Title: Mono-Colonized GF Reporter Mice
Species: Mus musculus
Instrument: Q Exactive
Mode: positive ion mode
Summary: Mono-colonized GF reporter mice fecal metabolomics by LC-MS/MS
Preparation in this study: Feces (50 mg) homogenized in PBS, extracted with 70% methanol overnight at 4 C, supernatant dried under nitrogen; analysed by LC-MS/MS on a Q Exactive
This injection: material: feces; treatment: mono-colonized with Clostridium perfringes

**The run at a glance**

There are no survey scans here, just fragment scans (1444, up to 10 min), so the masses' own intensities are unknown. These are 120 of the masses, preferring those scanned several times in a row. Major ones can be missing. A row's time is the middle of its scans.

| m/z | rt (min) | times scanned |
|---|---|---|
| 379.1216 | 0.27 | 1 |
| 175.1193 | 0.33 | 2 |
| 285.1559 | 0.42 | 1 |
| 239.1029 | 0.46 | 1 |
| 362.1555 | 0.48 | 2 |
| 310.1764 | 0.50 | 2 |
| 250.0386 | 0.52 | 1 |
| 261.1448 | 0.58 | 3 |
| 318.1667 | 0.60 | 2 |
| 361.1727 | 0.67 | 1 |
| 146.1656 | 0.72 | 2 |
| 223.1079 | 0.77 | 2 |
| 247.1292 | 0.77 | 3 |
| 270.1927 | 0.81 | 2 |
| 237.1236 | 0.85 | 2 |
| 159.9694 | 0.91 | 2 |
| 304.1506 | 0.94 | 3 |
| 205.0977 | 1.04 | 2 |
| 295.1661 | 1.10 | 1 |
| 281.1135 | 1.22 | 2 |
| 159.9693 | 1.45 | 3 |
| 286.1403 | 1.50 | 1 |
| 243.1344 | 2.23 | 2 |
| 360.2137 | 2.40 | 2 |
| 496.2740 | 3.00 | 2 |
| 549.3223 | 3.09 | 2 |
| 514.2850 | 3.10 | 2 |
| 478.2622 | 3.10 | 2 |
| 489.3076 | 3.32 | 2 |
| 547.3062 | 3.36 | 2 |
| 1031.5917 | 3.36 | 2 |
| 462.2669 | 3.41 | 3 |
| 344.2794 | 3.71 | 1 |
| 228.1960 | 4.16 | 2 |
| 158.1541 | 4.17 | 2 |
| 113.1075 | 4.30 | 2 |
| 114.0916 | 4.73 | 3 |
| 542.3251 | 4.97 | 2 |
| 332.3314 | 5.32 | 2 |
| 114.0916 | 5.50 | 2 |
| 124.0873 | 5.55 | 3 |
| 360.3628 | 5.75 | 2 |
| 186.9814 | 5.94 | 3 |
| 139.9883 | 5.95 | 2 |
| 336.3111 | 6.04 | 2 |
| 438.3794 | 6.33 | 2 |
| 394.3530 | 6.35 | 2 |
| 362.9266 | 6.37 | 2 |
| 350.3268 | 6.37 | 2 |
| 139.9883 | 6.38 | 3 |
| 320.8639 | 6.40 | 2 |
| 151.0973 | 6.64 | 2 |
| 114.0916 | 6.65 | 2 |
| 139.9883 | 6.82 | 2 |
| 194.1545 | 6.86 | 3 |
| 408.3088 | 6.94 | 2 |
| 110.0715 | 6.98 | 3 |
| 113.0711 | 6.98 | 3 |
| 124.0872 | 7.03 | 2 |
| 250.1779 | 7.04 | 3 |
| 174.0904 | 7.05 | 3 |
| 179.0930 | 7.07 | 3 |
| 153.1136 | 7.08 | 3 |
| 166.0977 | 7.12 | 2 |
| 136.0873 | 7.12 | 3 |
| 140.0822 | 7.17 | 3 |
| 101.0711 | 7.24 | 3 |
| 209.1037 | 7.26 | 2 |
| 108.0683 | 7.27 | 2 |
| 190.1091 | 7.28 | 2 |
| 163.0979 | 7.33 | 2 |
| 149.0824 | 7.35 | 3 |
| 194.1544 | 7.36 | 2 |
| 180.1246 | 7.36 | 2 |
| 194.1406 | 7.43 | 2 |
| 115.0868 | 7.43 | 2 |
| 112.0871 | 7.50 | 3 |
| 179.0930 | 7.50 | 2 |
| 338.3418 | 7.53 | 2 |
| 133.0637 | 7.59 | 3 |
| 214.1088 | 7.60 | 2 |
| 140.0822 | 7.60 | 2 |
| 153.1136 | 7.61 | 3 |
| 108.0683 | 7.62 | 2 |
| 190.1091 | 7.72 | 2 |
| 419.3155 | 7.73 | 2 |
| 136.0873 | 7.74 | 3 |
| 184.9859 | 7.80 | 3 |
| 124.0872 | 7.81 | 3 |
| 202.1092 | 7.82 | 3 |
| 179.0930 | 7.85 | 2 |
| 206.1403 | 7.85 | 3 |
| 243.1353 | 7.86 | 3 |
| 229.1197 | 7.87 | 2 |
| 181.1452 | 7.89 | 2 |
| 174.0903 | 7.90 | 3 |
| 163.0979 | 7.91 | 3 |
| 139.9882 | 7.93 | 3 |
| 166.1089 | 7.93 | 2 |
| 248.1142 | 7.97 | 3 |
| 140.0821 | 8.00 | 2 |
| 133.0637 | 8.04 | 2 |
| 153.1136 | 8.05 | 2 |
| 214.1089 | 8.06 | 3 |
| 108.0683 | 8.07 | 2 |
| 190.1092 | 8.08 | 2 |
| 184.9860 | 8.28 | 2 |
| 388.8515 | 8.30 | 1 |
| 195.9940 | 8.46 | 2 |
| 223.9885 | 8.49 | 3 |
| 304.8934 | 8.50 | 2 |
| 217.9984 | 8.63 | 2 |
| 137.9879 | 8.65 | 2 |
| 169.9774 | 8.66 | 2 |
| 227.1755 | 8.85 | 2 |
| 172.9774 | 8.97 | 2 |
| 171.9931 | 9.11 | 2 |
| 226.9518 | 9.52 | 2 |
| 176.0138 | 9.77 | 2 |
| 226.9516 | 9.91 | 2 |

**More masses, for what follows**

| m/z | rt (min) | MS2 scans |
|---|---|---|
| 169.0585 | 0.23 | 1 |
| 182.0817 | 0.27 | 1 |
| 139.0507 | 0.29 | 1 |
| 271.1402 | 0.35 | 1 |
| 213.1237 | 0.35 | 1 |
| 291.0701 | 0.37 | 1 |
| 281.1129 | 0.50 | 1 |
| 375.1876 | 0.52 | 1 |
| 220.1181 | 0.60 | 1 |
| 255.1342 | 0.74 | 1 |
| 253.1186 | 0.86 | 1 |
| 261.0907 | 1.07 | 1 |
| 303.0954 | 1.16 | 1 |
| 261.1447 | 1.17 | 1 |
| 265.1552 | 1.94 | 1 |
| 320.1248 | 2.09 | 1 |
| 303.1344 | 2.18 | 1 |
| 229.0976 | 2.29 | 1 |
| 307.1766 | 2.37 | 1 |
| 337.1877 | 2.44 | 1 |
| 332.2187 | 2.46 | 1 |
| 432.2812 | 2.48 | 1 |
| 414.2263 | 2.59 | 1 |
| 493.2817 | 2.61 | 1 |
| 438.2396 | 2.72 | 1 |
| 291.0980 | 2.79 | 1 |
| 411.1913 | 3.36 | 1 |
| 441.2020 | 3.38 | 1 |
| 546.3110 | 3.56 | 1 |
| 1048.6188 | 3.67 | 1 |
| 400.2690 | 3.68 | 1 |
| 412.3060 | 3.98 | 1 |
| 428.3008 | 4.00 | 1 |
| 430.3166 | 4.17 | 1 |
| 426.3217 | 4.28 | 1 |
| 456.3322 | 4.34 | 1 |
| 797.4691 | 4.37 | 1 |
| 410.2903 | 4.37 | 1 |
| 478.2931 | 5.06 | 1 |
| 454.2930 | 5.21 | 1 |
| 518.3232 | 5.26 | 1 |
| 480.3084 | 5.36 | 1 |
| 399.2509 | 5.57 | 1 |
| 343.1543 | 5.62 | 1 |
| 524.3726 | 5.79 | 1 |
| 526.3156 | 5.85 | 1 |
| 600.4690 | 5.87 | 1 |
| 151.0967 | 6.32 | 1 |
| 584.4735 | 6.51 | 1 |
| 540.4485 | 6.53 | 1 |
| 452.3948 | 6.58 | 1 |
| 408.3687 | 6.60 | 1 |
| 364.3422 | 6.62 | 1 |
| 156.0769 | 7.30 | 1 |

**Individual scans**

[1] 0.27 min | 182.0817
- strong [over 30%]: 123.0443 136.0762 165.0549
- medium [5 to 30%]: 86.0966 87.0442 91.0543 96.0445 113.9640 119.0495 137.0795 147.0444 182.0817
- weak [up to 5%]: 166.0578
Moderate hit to Tyrosine, C(=O)(O)C(N)Cc1ccc(O)cc1; C9H11NO3 as [M+H]+. The formula is firmer than the structure. (Carboxylic acids and derivatives).
Peaks: 91.0543 C7H7+ (C2H5NO3 lost); 119.0495 C8H7O+ (CH5NO2 lost); 123.0443 C7H7O2+ (C2H5NO lost); 136.0762 C8H10NO+ (CH2O2 lost); 147.0444 C9H7O2+ (H2O + NH3 lost); 165.0549 C9H9O3+ (NH3 lost); 182.0817 precursor

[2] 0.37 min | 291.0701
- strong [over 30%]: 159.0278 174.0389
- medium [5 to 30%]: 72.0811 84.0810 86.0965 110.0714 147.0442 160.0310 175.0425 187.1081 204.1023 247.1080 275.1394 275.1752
[M+Na]+ of C10H12N4O5; a weak lead is Inosine, O=c1nc[nH]c2c1ncn2C1OC(CO)C(O)C1O or something close to it. Estimated probability 0.69.
Chance of each structure for C10H12N4O5 [M+Na]+: 35% Inosine, O=c1nc[nH]c2c1ncn2C1OC(CO)C(O)C1O; 65% not listed
Peaks: 72.0811 C4H10N+; 84.0810 C5H10N+; 110.0714 C5H8N3+; 159.0278 C5H4N4NaO+; 174.0389 C4H6N4O4+•

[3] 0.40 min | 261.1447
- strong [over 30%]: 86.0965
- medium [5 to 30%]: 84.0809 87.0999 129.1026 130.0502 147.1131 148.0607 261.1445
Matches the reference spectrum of Leu-Glu. Formula C11H20N2O5, ion [M+H]+, structure CC(C)CC(N)C(=O)NC(CCC(=O)O)C(=O)O. Isomers are not excluded. (Organic acids and derivatives > Carboxylic acids and derivatives).
Peaks: 84.0809 C5H10N+; 86.0965 C5H12N+; 129.1026 C6H13N2O+; 130.0502 C5H8NO3+; 147.1131 C6H15N2O2+; 148.0607 C5H10NO4+; 261.1445 precursor

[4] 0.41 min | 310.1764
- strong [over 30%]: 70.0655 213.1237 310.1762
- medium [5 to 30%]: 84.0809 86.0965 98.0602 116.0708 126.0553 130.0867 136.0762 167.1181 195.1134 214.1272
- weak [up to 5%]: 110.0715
[M+H]+ of C15H23N3O4; probably Pro-Pro-Pro, O=C(O)C1CCCN1C(=O)C1CCCN1C(=O)C1CCCN1 or a near isomer. Estimated probability 0.76. Likely class: Polypeptides.
Peaks: 70.0655 C4H8N+; 84.0809 C5H10N+; 86.0965 C5H12N+; 98.0602 C5H8NO+; 110.0715 C5H8N3+; 116.0708 C5H10NO2+; 126.0553 C6H8NO2+; 130.0867 C6H12NO2+; 136.0762 C8H10NO+; 167.1181 C9H15N2O+; 195.1134 C10H15N2O2+; 213.1237 C10H17N2O3+ (C5H7NO lost); 310.1762 precursor

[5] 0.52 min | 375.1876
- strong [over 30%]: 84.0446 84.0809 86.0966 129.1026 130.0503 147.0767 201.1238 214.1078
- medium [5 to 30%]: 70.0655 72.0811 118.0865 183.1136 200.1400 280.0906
[M+H]+ of C15H26N4O7; a weak lead is Leu-Asp-Gln, CC(C)CC(N)C(=O)NC(CC(=O)O)C(=O)NC(CCC(N)=O)C(=O)O or something close to it. Estimated probability 0.50.
Peaks: 70.0655 C4H8N+; 72.0811 C4H10N+; 84.0446 C4H6NO+; 84.0809 C5H10N+; 86.0966 C5H12N+; 118.0865 C5H12NO2+; 129.1026 C6H13N2O+; 130.0503 C5H8NO3+; 147.0767 C5H11N2O3+; 183.1136 C9H15N2O2+; 200.1400 C9H18N3O2+; 201.1238 C9H17N2O3+; 214.1078 C10H16NO4+

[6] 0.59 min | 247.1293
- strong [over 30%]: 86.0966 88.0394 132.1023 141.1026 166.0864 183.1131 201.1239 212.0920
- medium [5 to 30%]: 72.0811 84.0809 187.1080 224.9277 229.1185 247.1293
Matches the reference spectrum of aspartylleucine. Formula C10H18N2O5, ion [M+H]+, structure CC(C)CC(NC(=O)C(N)CC(=O)O)C(=O)O. Stereochemistry is not determined. Belongs to Organic acids and derivatives / Carboxylic acids and derivatives.
Peaks: 72.0811 C4H10N+; 84.0809 C5H10N+; 86.0966 C5H12N+; 88.0394 C3H6NO2+; 132.1023 C6H14NO2+; 141.1026 C7H13N2O+; 166.0864 C9H12NO2+; 183.1131 C9H15N2O2+ (CH2O2 + H2O lost); 187.1080 C8H15N2O3+ (C2H4O2 lost); 201.1239 C9H17N2O3+ (CH2O2 lost); 212.0920 C10H14NO4+ (H2O + NH3 lost); 229.1185 C10H17N2O4+ (H2O lost); 247.1293 precursor

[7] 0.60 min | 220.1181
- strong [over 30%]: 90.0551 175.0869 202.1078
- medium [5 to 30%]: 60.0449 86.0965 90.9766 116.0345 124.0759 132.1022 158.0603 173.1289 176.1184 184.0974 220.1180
[M+H]+ of C9H17NO5, probably pantothenic acid, CC(C)(CO)C(O)C(=O)NCCC(=O)O. Estimated probability 0.84. Likely class: Organooxygen compounds.
Chance of each structure for C9H17NO5 [M+H]+: 84% pantothenic acid, CC(C)(CO)C(O)C(=O)NCCC(=O)O; 16% not listed
Peaks: 60.0449 C2H6NO+; 86.0965 C5H12N+; 90.0551 C3H8NO2+; 116.0345 C4H6NO3+ (piece *C(=O)NCCC(=O)O); 124.0759 C7H10NO+; 132.1022 C6H14NO2+ (C3H4O3 lost); 184.0974 C9H14NO3+ (2 H2O lost); 202.1078 C9H16NO4+ (H2O lost); 220.1180 precursor

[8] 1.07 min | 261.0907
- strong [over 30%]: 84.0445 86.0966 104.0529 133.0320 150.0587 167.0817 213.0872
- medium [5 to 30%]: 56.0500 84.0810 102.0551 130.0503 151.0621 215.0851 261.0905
C10H16N2O4S, [M+H]+: PyroGlu-Met or an isomer (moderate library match). CSCCC(NC(=O)C1CCC(=O)N1)C(=O)O. Class: Carboxylic acids and derivatives.
Peaks: 84.0445 C4H6NO+; 84.0810 C5H10N+; 86.0966 C5H12N+; 102.0551 C4H8NO2+; 104.0529 C4H10NS+; 130.0503 C5H8NO3+; 133.0320 C5H9O2S+; 150.0587 C5H12NO2S+; 167.0817 C8H11N2O2+ (C2H6O2S lost); 213.0872 C9H13N2O4+ (CH4S lost); 215.0851 C9H15N2O2S+ (CH2O2 lost); 261.0905 precursor

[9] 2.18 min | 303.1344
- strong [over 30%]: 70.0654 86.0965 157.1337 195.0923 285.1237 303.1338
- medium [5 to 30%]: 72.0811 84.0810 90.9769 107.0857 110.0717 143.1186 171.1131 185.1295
Tentatively Aspergillspin B, OCC(O)C(O)CC(O)c1nccc2c1[nH]c1ccccc12 (C16H18N2O4, [M+H]+). Estimated probability 0.62.
Chance of each structure for C16H18N2O4 [M+H]+: 62% Aspergillspin B, OCC(O)C(O)CC(O)c1nccc2c1[nH]c1ccccc12; 38% not listed
Peaks: 70.0654 C4H8N+; 72.0811 C4H10N+; 84.0810 C5H10N+; 86.0965 C5H12N+; 107.0857 C8H11+; 171.1131 C8H15N2O2+; 195.0923 C13H11N2+; 285.1237 C16H17N2O3+ (H2O lost); 303.1338 precursor

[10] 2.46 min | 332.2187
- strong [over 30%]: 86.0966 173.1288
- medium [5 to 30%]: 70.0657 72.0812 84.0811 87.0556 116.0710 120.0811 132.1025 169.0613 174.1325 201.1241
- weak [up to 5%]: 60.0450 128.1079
[M+H]+ of C15H29N3O5; a weak lead is Ser-Ile-Leu, CCC(C)C(NC(=O)C(N)CO)C(=O)NC(CC(C)C)C(=O)O or something close to it. Estimated probability 0.51. Likely class: Carboxylic acids and derivatives.
Peaks: 60.0450 C2H6NO+; 70.0657 C4H8N+; 72.0812 C4H10N+; 84.0811 C5H10N+; 86.0966 C5H12N+; 87.0556 C3H7N2O+; 116.0710 C5H10NO2+; 120.0811 C8H10N+; 128.1079 C7H14NO+; 132.1025 C6H14NO2+; 169.0613 C7H9N2O3+; 173.1288 C8H17N2O2+; 201.1241 C9H17N2O3+

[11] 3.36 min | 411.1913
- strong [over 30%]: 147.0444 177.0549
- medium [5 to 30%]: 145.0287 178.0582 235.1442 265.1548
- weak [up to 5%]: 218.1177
[M+H]+ of C23H26N2O5, probably COc1cc(C=CC(=O)NCCCCNC(=O)C=Cc2ccc(O)cc2)ccc1O. Estimated probability 0.72. Likely class: Cinnamic acids and derivatives.
Chance of each structure for C23H26N2O5 [M+H]+: 72% COc1cc(C=CC(=O)NCCCCNC(=O)C=Cc2ccc(O)cc2)ccc1O; 4% Coumaroyl feruloylputrescine, COc1cc(C=CC(=O)N(CCCCN)C(=O)C=Cc2ccc(O)cc2)ccc1O; 24% not listed
Peaks: 145.0287 C9H5O2+; 147.0444 C9H7O2+ coumaroyl acylium; 177.0549 C10H9O3+ feruloyl acylium; 218.1177 C13H16NO2+ (piece *CCCCNC(=O)C=Cc1ccc(O)cc1); 235.1442 C13H19N2O2+ (piece *NCCCCNC(=O)C=Cc1ccc(O)cc1); 265.1548 C14H21N2O3+

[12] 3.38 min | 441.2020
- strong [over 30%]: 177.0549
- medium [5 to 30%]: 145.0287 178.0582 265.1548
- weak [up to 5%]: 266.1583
Neutral formula C24H28N2O6 ([M+H]+); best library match Diferuloyl putrescine, SMILES COc1cc(C=CC(=O)NCCCCNC(=O)C=Cc2ccc(O)c(OC)c2)ccc1O. Isomers are not excluded. Class: Benzenoids > Phenols.
Peaks: 145.0287 C9H5O2+; 177.0549 C10H9O3+ feruloyl acylium; 265.1548 C14H21N2O3+ (piece *NCCCCNC(=O)C=Cc1ccc(O)c(OC)c1)

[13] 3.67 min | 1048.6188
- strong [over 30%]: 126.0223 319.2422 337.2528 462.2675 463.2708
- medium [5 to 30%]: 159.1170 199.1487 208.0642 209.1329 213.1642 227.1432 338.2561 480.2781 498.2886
[2M+NH4]+ of C26H45NO7S; probably Taurocholic acid, CC(CCC(=O)NCCS(=O)(=O)O)C1CCC2C3C(O)CC4CC(O)CCC4(C)C3CC(O)C12C or a near isomer. Estimated probability 0.75. Likely class: Steroids and steroid derivatives. This ion alone may not settle the call.
Peaks: 126.0223 C2H8NO3S+; 159.1170 C12H15+; 199.1487 C15H19+; 208.0642 C7H14NO4S+; 213.1642 C16H21+; 227.1432 C16H19O+

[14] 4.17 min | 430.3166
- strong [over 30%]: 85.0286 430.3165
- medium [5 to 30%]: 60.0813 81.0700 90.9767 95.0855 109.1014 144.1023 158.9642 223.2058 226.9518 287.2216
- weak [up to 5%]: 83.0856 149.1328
CAR 16:1;O2, C23H43NO6, [M+H]+; acylcarnitine by its class-specific fragments. Only the carbons, unsaturation and extra oxygens of the chain are known.
Peaks: 60.0813 C3H10N+; 81.0700 C6H9+; 83.0856 C6H11+; 85.0286 C4H5O2+; 95.0855 C7H11+; 109.1014 C8H13+; 144.1023 C7H14NO2+; 149.1328 C11H17+; 223.2058 C15H27O+; 287.2216 C16H31O4+; 430.3165 precursor

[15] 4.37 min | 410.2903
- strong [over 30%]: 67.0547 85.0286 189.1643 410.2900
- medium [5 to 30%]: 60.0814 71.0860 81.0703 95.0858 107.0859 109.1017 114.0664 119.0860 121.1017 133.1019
Level 3: CAR 16:3;O | C23H39NO5 | [M+H]+.
Peaks: 60.0814 C3H10N+; 67.0547 C5H7+; 71.0860 C5H11+; 81.0703 C6H9+; 85.0286 C4H5O2+; 95.0858 C7H11+; 107.0859 C8H11+; 109.1017 C8H13+; 119.0860 C9H11+; 121.1017 C9H13+; 133.1019 C10H13+; 189.1643 C14H21+; 410.2900 precursor

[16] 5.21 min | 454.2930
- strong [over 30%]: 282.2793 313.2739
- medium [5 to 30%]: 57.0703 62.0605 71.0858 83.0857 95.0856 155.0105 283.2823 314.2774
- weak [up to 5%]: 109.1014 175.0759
[M+H]+ of LPE 16:0, C21H44NO7P (rule-based lipid annotation).
Peaks: 57.0703 C4H9+; 62.0605 C2H8NO+; 71.0858 C5H11+; 83.0857 C6H11+; 95.0856 C7H11+; 109.1014 C8H13+; 155.0105 C3H8O5P+; 175.0759 C11H11O2+; 282.2793 C18H36NO+; 313.2739 C19H37O3+

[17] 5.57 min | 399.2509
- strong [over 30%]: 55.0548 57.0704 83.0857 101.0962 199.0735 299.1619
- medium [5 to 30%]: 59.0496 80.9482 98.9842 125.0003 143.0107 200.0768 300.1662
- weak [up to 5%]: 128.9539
Best structure, with high confidence: Tri(butoxyethyl)phosphate, CCCCOCCOP(=O)(OCCOCCCC)OCCOCCCC (C18H39O7P, [M+H]+). Estimated probability 0.96. Likely class: Organic phosphoric acids and derivatives.
Chance of each structure for C18H39O7P [M+H]+: 96% Tri(butoxyethyl)phosphate, CCCCOCCOP(=O)(OCCOCCCC)OCCOCCCC; 4% not listed
Peaks: 55.0548 C4H7+; 57.0704 C4H9+ (piece *CCCC); 59.0496 C3H7O+; 83.0857 C6H11+; 98.9842 H4O4P+; 101.0962 C6H13O+ (piece *CCOCCCC); 125.0003 C2H6O4P+; 143.0107 C2H8O5P+; 199.0735 C6H16O5P+; 299.1619 C12H28O6P+ (piece *OP(=O)(OCCOCCCC)OCCOCCCC)

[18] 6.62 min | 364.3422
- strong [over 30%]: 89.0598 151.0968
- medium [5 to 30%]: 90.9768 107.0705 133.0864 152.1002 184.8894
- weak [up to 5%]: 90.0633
[M+NH4]+ of C20H42O4; a weak lead is 2-[2-(2-tetradecoxyethoxy)ethoxy]ethanol, CCCCCCCCCCCCCCOCCOCCOCCO or something close to it. Estimated probability 0.52. Likely class: Organooxygen compounds.
Peaks: 107.0705 C4H11O3+; 151.0968 C6H15O4+

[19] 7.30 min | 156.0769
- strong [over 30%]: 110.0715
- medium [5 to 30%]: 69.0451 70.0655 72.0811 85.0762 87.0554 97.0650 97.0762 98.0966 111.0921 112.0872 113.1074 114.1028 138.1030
Tentatively histidine, NC(Cc1c[nH]cn1)C(=O)O (C6H9N3O2, [M+H]+). Estimated probability 0.63.
Chance of each structure for C6H9N3O2 [M+H]+: 63% histidine, NC(Cc1c[nH]cn1)C(=O)O; 37% not listed
Peaks: 69.0451 C3H5N2+ (C3H5NO2 lost); 70.0655 C4H8N+ (C2H2N2O2 lost); 72.0811 C4H10N+ (C2N2O2 lost); 85.0762 C4H9N2+ (C2HNO2 lost); 87.0554 C3H7N2O+ (C3H3NO lost); 97.0762 C5H9N2+ (CHNO2 lost); 110.0715 C5H8N3+ (CH2O2 lost); 112.0872 C5H10N3+ (CO2 lost)

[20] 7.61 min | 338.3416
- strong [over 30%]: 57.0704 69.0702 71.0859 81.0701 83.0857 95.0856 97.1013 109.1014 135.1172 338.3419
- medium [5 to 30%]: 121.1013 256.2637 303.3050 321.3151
FA 22:1 amide, C22H43NO, [M+H]+ (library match). The chain is known only by its carbons and double bonds. Compound class: fatty acid amide.
Peaks: 57.0704 C4H9+; 69.0702 C5H9+; 71.0859 C5H11+; 81.0701 C6H9+; 83.0857 C6H11+; 95.0856 C7H11+; 97.1013 C7H13+; 109.1014 C8H13+; 121.1013 C9H13+; 135.1172 C10H15+; 303.3050 C22H39+ (H2O + NH3 lost); 321.3151 C22H41O+ (NH3 lost); 338.3419 precursor

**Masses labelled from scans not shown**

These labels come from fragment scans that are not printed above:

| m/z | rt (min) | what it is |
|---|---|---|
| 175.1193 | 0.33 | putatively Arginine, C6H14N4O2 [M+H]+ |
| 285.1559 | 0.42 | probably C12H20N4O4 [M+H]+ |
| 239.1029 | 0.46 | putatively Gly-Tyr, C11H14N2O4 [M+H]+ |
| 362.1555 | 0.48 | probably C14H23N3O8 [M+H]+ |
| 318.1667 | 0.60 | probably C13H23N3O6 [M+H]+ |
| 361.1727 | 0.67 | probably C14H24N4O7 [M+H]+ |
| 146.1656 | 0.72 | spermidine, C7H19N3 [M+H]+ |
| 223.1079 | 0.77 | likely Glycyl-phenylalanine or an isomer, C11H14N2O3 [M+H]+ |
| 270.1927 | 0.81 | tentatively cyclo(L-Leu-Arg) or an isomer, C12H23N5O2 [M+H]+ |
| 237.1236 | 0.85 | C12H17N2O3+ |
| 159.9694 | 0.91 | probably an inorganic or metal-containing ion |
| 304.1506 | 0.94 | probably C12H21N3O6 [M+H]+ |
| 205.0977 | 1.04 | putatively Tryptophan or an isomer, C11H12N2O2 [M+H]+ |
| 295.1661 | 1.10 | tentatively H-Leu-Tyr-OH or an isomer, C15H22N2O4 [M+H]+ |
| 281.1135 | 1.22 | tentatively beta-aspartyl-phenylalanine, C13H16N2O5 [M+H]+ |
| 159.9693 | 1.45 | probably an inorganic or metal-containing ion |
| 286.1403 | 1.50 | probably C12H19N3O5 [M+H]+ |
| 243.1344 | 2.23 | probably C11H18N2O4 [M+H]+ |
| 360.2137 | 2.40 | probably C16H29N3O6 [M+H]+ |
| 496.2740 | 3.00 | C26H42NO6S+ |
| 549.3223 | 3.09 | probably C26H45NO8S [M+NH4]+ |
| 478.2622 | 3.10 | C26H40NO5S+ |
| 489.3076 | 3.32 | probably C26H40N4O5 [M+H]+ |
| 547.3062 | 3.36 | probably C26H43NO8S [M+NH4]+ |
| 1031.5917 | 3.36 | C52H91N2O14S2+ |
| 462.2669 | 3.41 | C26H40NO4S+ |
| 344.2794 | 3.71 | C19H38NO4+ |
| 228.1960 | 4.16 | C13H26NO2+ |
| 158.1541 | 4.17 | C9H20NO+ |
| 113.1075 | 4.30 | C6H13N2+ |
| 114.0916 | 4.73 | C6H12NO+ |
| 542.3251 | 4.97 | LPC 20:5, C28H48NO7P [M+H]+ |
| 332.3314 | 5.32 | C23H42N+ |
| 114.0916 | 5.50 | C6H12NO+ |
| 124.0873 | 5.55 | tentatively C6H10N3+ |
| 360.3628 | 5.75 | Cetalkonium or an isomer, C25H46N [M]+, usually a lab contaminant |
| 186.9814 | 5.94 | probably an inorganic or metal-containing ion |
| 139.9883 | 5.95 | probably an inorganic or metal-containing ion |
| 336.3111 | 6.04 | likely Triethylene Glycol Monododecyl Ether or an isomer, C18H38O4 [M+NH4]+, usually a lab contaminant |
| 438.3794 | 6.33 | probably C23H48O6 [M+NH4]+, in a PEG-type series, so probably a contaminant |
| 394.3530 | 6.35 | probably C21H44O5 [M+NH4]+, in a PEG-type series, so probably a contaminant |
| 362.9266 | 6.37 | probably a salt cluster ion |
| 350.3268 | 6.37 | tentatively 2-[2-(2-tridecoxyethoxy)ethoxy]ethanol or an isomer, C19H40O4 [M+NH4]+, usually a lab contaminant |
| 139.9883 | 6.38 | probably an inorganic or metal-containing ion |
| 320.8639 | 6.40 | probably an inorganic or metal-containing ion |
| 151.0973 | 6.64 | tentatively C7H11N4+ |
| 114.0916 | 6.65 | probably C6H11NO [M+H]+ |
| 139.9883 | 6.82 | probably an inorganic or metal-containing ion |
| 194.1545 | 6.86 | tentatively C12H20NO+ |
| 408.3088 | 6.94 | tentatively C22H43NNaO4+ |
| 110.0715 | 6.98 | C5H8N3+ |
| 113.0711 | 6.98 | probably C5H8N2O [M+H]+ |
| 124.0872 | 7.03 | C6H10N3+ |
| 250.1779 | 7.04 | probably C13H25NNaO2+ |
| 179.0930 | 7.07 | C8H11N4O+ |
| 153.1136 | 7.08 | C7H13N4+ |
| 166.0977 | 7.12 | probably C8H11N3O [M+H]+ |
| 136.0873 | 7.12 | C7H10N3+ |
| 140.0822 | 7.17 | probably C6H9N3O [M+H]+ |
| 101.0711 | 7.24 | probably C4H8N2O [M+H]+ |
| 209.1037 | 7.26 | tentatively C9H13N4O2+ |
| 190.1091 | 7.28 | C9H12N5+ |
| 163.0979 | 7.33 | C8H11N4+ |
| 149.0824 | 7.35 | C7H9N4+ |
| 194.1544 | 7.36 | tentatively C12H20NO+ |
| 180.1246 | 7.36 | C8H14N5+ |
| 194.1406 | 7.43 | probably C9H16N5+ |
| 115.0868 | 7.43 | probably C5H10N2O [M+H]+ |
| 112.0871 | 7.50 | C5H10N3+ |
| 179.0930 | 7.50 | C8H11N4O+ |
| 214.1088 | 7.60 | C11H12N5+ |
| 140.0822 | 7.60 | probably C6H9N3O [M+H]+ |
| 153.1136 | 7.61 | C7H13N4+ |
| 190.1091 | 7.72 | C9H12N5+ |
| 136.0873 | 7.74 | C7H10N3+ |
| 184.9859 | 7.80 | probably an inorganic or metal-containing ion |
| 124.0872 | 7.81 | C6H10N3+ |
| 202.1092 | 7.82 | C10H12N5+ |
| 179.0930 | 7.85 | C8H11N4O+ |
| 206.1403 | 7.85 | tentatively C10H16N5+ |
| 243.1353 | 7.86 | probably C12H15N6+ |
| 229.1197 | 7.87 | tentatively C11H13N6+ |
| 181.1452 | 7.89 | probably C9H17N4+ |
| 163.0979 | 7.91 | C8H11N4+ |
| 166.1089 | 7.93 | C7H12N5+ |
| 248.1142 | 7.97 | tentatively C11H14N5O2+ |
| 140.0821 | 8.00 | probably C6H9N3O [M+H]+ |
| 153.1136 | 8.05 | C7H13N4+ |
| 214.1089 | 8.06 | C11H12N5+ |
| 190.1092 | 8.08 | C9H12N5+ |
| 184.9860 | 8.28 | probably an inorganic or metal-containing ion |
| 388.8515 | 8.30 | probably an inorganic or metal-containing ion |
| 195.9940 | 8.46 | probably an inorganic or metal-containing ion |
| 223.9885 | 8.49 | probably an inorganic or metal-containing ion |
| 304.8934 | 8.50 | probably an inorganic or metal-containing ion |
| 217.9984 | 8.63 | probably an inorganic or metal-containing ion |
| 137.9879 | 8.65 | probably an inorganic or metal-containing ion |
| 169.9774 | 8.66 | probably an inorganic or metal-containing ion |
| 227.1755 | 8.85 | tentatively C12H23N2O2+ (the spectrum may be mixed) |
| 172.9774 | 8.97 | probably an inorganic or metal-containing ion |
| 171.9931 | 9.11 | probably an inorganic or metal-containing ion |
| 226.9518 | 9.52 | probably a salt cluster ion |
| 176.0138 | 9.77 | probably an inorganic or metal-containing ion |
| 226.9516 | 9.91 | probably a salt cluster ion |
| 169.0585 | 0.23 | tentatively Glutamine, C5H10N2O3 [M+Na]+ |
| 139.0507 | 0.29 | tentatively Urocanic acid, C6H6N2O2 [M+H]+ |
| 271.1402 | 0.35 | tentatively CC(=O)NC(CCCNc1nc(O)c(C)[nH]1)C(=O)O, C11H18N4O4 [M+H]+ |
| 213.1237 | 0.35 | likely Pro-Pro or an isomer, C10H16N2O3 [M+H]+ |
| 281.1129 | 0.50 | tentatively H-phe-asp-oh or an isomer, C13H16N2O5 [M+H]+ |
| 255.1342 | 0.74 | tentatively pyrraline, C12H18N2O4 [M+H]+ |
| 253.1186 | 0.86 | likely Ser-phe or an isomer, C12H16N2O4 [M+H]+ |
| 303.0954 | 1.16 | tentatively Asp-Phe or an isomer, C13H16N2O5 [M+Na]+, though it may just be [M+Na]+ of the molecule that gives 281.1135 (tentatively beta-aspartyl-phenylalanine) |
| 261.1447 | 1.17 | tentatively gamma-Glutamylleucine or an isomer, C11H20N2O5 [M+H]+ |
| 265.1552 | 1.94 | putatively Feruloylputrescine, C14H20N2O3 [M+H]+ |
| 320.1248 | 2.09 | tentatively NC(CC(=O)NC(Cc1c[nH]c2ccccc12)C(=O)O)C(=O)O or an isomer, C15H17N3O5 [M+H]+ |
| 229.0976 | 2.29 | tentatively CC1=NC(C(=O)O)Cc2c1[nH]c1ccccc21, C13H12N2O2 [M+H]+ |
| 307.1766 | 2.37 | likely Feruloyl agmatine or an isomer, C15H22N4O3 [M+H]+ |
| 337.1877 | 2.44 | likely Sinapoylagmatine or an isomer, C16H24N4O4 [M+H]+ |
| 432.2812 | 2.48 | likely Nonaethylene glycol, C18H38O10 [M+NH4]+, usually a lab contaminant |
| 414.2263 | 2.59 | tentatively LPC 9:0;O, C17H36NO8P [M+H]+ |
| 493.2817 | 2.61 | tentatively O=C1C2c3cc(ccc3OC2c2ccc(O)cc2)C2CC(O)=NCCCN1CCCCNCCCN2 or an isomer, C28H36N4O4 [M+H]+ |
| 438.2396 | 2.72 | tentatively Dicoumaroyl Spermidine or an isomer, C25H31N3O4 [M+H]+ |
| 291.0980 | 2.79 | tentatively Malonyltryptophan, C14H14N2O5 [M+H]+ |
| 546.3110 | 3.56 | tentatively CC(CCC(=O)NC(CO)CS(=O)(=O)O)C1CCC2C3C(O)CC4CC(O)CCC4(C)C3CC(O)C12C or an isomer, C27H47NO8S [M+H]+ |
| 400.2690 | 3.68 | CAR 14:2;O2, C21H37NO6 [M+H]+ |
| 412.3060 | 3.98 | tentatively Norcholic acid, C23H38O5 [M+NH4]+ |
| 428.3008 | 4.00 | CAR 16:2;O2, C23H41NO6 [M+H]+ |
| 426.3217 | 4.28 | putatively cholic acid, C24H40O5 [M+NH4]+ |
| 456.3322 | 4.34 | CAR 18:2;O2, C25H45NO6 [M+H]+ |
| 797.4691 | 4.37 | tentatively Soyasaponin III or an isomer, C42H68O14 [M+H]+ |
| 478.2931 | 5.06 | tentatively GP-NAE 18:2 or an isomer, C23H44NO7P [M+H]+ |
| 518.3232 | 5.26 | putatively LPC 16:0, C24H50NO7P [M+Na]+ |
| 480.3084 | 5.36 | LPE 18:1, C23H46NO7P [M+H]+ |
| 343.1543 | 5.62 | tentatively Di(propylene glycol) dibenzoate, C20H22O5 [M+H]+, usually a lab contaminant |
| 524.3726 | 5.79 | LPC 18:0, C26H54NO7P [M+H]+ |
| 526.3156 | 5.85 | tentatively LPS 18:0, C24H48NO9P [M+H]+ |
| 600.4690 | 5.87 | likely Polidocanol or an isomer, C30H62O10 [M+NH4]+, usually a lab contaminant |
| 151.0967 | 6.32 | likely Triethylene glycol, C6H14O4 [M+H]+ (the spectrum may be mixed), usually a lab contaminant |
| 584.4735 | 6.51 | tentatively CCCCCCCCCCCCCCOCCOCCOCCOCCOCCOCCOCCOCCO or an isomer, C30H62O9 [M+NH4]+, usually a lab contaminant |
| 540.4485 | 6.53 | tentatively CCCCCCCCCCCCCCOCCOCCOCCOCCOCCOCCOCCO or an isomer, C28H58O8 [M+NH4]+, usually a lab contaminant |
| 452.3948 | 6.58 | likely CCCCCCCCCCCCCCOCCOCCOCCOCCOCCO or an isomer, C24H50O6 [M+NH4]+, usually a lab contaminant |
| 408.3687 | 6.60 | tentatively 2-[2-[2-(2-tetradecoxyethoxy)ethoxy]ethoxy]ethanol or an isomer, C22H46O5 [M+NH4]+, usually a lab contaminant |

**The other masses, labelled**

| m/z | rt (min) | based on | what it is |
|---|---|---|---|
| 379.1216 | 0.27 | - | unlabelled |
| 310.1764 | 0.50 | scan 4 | likely Pro-Pro-Pro or an isomer, C15H23N3O4 [M+H]+ |
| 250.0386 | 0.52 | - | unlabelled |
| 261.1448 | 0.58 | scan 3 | putatively Leu-Glu or an isomer, C11H20N2O5 [M+H]+ |
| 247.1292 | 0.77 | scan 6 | putatively aspartylleucine or an isomer, C10H18N2O5 [M+H]+ |
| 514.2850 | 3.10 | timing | probably [M+H-H2O]+ of the molecule that gives 549.3223 (C26H45NO8S) |
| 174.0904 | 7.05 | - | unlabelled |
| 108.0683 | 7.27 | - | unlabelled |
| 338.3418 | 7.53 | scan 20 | putatively FA 22:1 amide, C22H43NO [M+H]+, usually a lab contaminant |
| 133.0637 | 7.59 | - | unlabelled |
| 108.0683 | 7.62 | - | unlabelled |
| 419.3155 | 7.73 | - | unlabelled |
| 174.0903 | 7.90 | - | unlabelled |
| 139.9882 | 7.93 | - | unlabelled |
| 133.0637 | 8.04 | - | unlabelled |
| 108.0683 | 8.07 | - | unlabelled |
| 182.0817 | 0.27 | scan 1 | tentatively Tyrosine or an isomer, C9H11NO3 [M+H]+ |
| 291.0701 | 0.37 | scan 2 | tentatively Inosine or an isomer, C10H12N4O5 [M+Na]+ |
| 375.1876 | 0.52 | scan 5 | tentatively Leu-Asp-Gln or an isomer, C15H26N4O7 [M+H]+ |
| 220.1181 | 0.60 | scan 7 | likely pantothenic acid, C9H17NO5 [M+H]+ |
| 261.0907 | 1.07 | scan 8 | tentatively PyroGlu-Met or an isomer, C10H16N2O4S [M+H]+ |
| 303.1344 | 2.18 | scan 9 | tentatively Aspergillspin B, C16H18N2O4 [M+H]+ |
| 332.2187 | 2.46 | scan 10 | tentatively Ser-Ile-Leu or an isomer, C15H29N3O5 [M+H]+ |
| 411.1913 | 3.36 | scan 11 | likely COc1cc(C=CC(=O)NCCCCNC(=O)C=Cc2ccc(O)cc2)ccc1O, C23H26N2O5 [M+H]+ |
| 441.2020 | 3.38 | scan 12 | putatively Diferuloyl putrescine, C24H28N2O6 [M+H]+ |
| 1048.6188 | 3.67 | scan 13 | likely Taurocholic acid or an isomer, C26H45NO7S [2M+NH4]+ |
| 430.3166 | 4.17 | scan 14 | CAR 16:1;O2, C23H43NO6 [M+H]+ |
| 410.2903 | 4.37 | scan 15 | CAR 16:3;O, C23H39NO5 [M+H]+ |
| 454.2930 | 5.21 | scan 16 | LPE 16:0, C21H44NO7P [M+H]+ |
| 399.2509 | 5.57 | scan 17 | Tri(butoxyethyl)phosphate, C18H39O7P [M+H]+, usually a lab contaminant |
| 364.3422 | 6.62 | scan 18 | tentatively 2-[2-(2-tetradecoxyethoxy)ethoxy]ethanol or an isomer, C20H42O4 [M+NH4]+, usually a lab contaminant |
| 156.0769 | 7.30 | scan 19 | tentatively histidine, C6H9N3O2 [M+H]+ |

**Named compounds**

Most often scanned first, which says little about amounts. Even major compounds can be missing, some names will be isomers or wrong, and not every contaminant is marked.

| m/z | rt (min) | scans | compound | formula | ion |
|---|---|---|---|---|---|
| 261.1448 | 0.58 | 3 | putatively Leu-Glu or an isomer | C11H20N2O5 | [M+H]+ |
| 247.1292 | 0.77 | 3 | putatively aspartylleucine or an isomer | C10H18N2O5 | [M+H]+ |
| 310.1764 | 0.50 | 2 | likely Pro-Pro-Pro or an isomer | C15H23N3O4 | [M+H]+ |
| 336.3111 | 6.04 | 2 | likely Triethylene Glycol Monododecyl Ether or an isomer, usually a lab contaminant | C18H38O4 | [M+NH4]+ |
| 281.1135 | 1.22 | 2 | tentatively beta-aspartyl-phenylalanine | C13H16N2O5 | [M+H]+ |
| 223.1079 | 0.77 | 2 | likely Glycyl-phenylalanine or an isomer | C11H14N2O3 | [M+H]+ |
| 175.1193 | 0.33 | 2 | putatively Arginine | C6H14N4O2 | [M+H]+ |
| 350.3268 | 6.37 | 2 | tentatively 2-[2-(2-tridecoxyethoxy)ethoxy]ethanol or an isomer, usually a lab contaminant | C19H40O4 | [M+NH4]+ |
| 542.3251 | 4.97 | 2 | LPC 20:5 | C28H48NO7P | [M+H]+ |
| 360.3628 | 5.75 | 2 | Cetalkonium or an isomer, usually a lab contaminant | C25H46N | [M]+ |
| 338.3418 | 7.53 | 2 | putatively FA 22:1 amide, usually a lab contaminant | C22H43NO | [M+H]+ |
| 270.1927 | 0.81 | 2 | tentatively cyclo(L-Leu-Arg) or an isomer | C12H23N5O2 | [M+H]+ |
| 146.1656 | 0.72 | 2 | spermidine | C7H19N3 | [M+H]+ |
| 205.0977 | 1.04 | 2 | putatively Tryptophan or an isomer | C11H12N2O2 | [M+H]+ |
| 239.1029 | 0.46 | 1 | putatively Gly-Tyr | C11H14N2O4 | [M+H]+ |
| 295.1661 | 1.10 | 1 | tentatively H-Leu-Tyr-OH or an isomer | C15H22N2O4 | [M+H]+ |
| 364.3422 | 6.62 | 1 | tentatively 2-[2-(2-tetradecoxyethoxy)ethoxy]ethanol or an isomer, usually a lab contaminant | C20H42O4 | [M+NH4]+ |
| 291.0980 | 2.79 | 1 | tentatively Malonyltryptophan | C14H14N2O5 | [M+H]+ |
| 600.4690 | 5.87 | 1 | likely Polidocanol or an isomer, usually a lab contaminant | C30H62O10 | [M+NH4]+ |
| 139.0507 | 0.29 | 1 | tentatively Urocanic acid | C6H6N2O2 | [M+H]+ |
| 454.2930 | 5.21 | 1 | LPE 16:0 | C21H44NO7P | [M+H]+ |
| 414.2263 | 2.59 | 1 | tentatively LPC 9:0;O | C17H36NO8P | [M+H]+ |
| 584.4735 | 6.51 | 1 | tentatively CCCCCCCCCCCCCCOCCOCCOCCOCCOCCOCCOCCOCCO or an isomer, usually a lab contaminant | C30H62O9 | [M+NH4]+ |
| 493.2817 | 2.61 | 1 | tentatively O=C1C2c3cc(ccc3OC2c2ccc(O)cc2)C2CC(O)=NCCCN1CCCCNCCCN2 or an isomer | C28H36N4O4 | [M+H]+ |
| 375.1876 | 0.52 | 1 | tentatively Leu-Asp-Gln or an isomer | C15H26N4O7 | [M+H]+ |
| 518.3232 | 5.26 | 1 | putatively LPC 16:0 | C24H50NO7P | [M+Na]+ |
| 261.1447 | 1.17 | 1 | tentatively gamma-Glutamylleucine or an isomer | C11H20N2O5 | [M+H]+ |
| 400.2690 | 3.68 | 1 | CAR 14:2;O2 | C21H37NO6 | [M+H]+ |
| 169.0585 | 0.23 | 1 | tentatively Glutamine | C5H10N2O3 | [M+Na]+ |
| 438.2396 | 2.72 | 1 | tentatively Dicoumaroyl Spermidine or an isomer | C25H31N3O4 | [M+H]+ |
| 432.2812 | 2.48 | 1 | likely Nonaethylene glycol, usually a lab contaminant | C18H38O10 | [M+NH4]+ |
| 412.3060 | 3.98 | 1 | tentatively Norcholic acid | C23H38O5 | [M+NH4]+ |
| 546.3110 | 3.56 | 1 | tentatively CC(CCC(=O)NC(CO)CS(=O)(=O)O)C1CCC2C3C(O)CC4CC(O)CCC4(C)C3CC(O)C12C or an isomer | C27H47NO8S | [M+H]+ |
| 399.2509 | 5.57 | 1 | Tri(butoxyethyl)phosphate, usually a lab contaminant | C18H39O7P | [M+H]+ |
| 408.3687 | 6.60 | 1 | tentatively 2-[2-[2-(2-tetradecoxyethoxy)ethoxy]ethoxy]ethanol or an isomer, usually a lab contaminant | C22H46O5 | [M+NH4]+ |
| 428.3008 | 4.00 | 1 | CAR 16:2;O2 | C23H41NO6 | [M+H]+ |
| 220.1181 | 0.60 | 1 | likely pantothenic acid | C9H17NO5 | [M+H]+ |
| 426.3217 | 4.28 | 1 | putatively cholic acid | C24H40O5 | [M+NH4]+ |
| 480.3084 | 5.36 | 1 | LPE 18:1 | C23H46NO7P | [M+H]+ |
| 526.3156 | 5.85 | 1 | tentatively LPS 18:0 | C24H48NO9P | [M+H]+ |
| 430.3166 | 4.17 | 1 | CAR 16:1;O2 | C23H43NO6 | [M+H]+ |
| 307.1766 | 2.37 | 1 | likely Feruloyl agmatine or an isomer | C15H22N4O3 | [M+H]+ |
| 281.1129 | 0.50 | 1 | tentatively H-phe-asp-oh or an isomer | C13H16N2O5 | [M+H]+ |
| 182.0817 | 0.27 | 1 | tentatively Tyrosine or an isomer | C9H11NO3 | [M+H]+ |
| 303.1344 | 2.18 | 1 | tentatively Aspergillspin B | C16H18N2O4 | [M+H]+ |
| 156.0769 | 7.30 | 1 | tentatively histidine | C6H9N3O2 | [M+H]+ |
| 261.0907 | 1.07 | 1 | tentatively PyroGlu-Met or an isomer | C10H16N2O4S | [M+H]+ |
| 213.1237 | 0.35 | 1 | likely Pro-Pro or an isomer | C10H16N2O3 | [M+H]+ |
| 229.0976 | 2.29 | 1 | tentatively CC1=NC(C(=O)O)Cc2c1[nH]c1ccccc21 | C13H12N2O2 | [M+H]+ |
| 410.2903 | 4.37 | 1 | CAR 16:3;O | C23H39NO5 | [M+H]+ |
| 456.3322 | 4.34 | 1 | CAR 18:2;O2 | C25H45NO6 | [M+H]+ |
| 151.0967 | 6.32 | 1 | likely Triethylene glycol (the spectrum may be mixed), usually a lab contaminant | C6H14O4 | [M+H]+ |
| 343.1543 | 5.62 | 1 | tentatively Di(propylene glycol) dibenzoate, usually a lab contaminant | C20H22O5 | [M+H]+ |
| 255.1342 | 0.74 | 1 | tentatively pyrraline | C12H18N2O4 | [M+H]+ |
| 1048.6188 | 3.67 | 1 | likely Taurocholic acid or an isomer | C26H45NO7S | [2M+NH4]+ |
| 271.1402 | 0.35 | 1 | tentatively CC(=O)NC(CCCNc1nc(O)c(C)[nH]1)C(=O)O | C11H18N4O4 | [M+H]+ |
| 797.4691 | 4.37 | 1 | tentatively Soyasaponin III or an isomer | C42H68O14 | [M+H]+ |
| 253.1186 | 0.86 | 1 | likely Ser-phe or an isomer | C12H16N2O4 | [M+H]+ |
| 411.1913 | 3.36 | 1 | likely COc1cc(C=CC(=O)NCCCCNC(=O)C=Cc2ccc(O)cc2)ccc1O | C23H26N2O5 | [M+H]+ |
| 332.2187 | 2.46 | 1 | tentatively Ser-Ile-Leu or an isomer | C15H29N3O5 | [M+H]+ |
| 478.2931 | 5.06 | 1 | tentatively GP-NAE 18:2 or an isomer | C23H44NO7P | [M+H]+ |
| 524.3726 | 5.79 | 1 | LPC 18:0 | C26H54NO7P | [M+H]+ |
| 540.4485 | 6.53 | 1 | tentatively CCCCCCCCCCCCCCOCCOCCOCCOCCOCCOCCOCCO or an isomer, usually a lab contaminant | C28H58O8 | [M+NH4]+ |
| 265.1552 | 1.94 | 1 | putatively Feruloylputrescine | C14H20N2O3 | [M+H]+ |
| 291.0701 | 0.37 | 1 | tentatively Inosine or an isomer | C10H12N4O5 | [M+Na]+ |
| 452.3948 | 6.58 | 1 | likely CCCCCCCCCCCCCCOCCOCCOCCOCCOCCO or an isomer, usually a lab contaminant | C24H50O6 | [M+NH4]+ |
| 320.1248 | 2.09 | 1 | tentatively NC(CC(=O)NC(Cc1c[nH]c2ccccc12)C(=O)O)C(=O)O or an isomer | C15H17N3O5 | [M+H]+ |
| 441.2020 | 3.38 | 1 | putatively Diferuloyl putrescine | C24H28N2O6 | [M+H]+ |
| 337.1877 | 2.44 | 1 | likely Sinapoylagmatine or an isomer | C16H24N4O4 | [M+H]+ |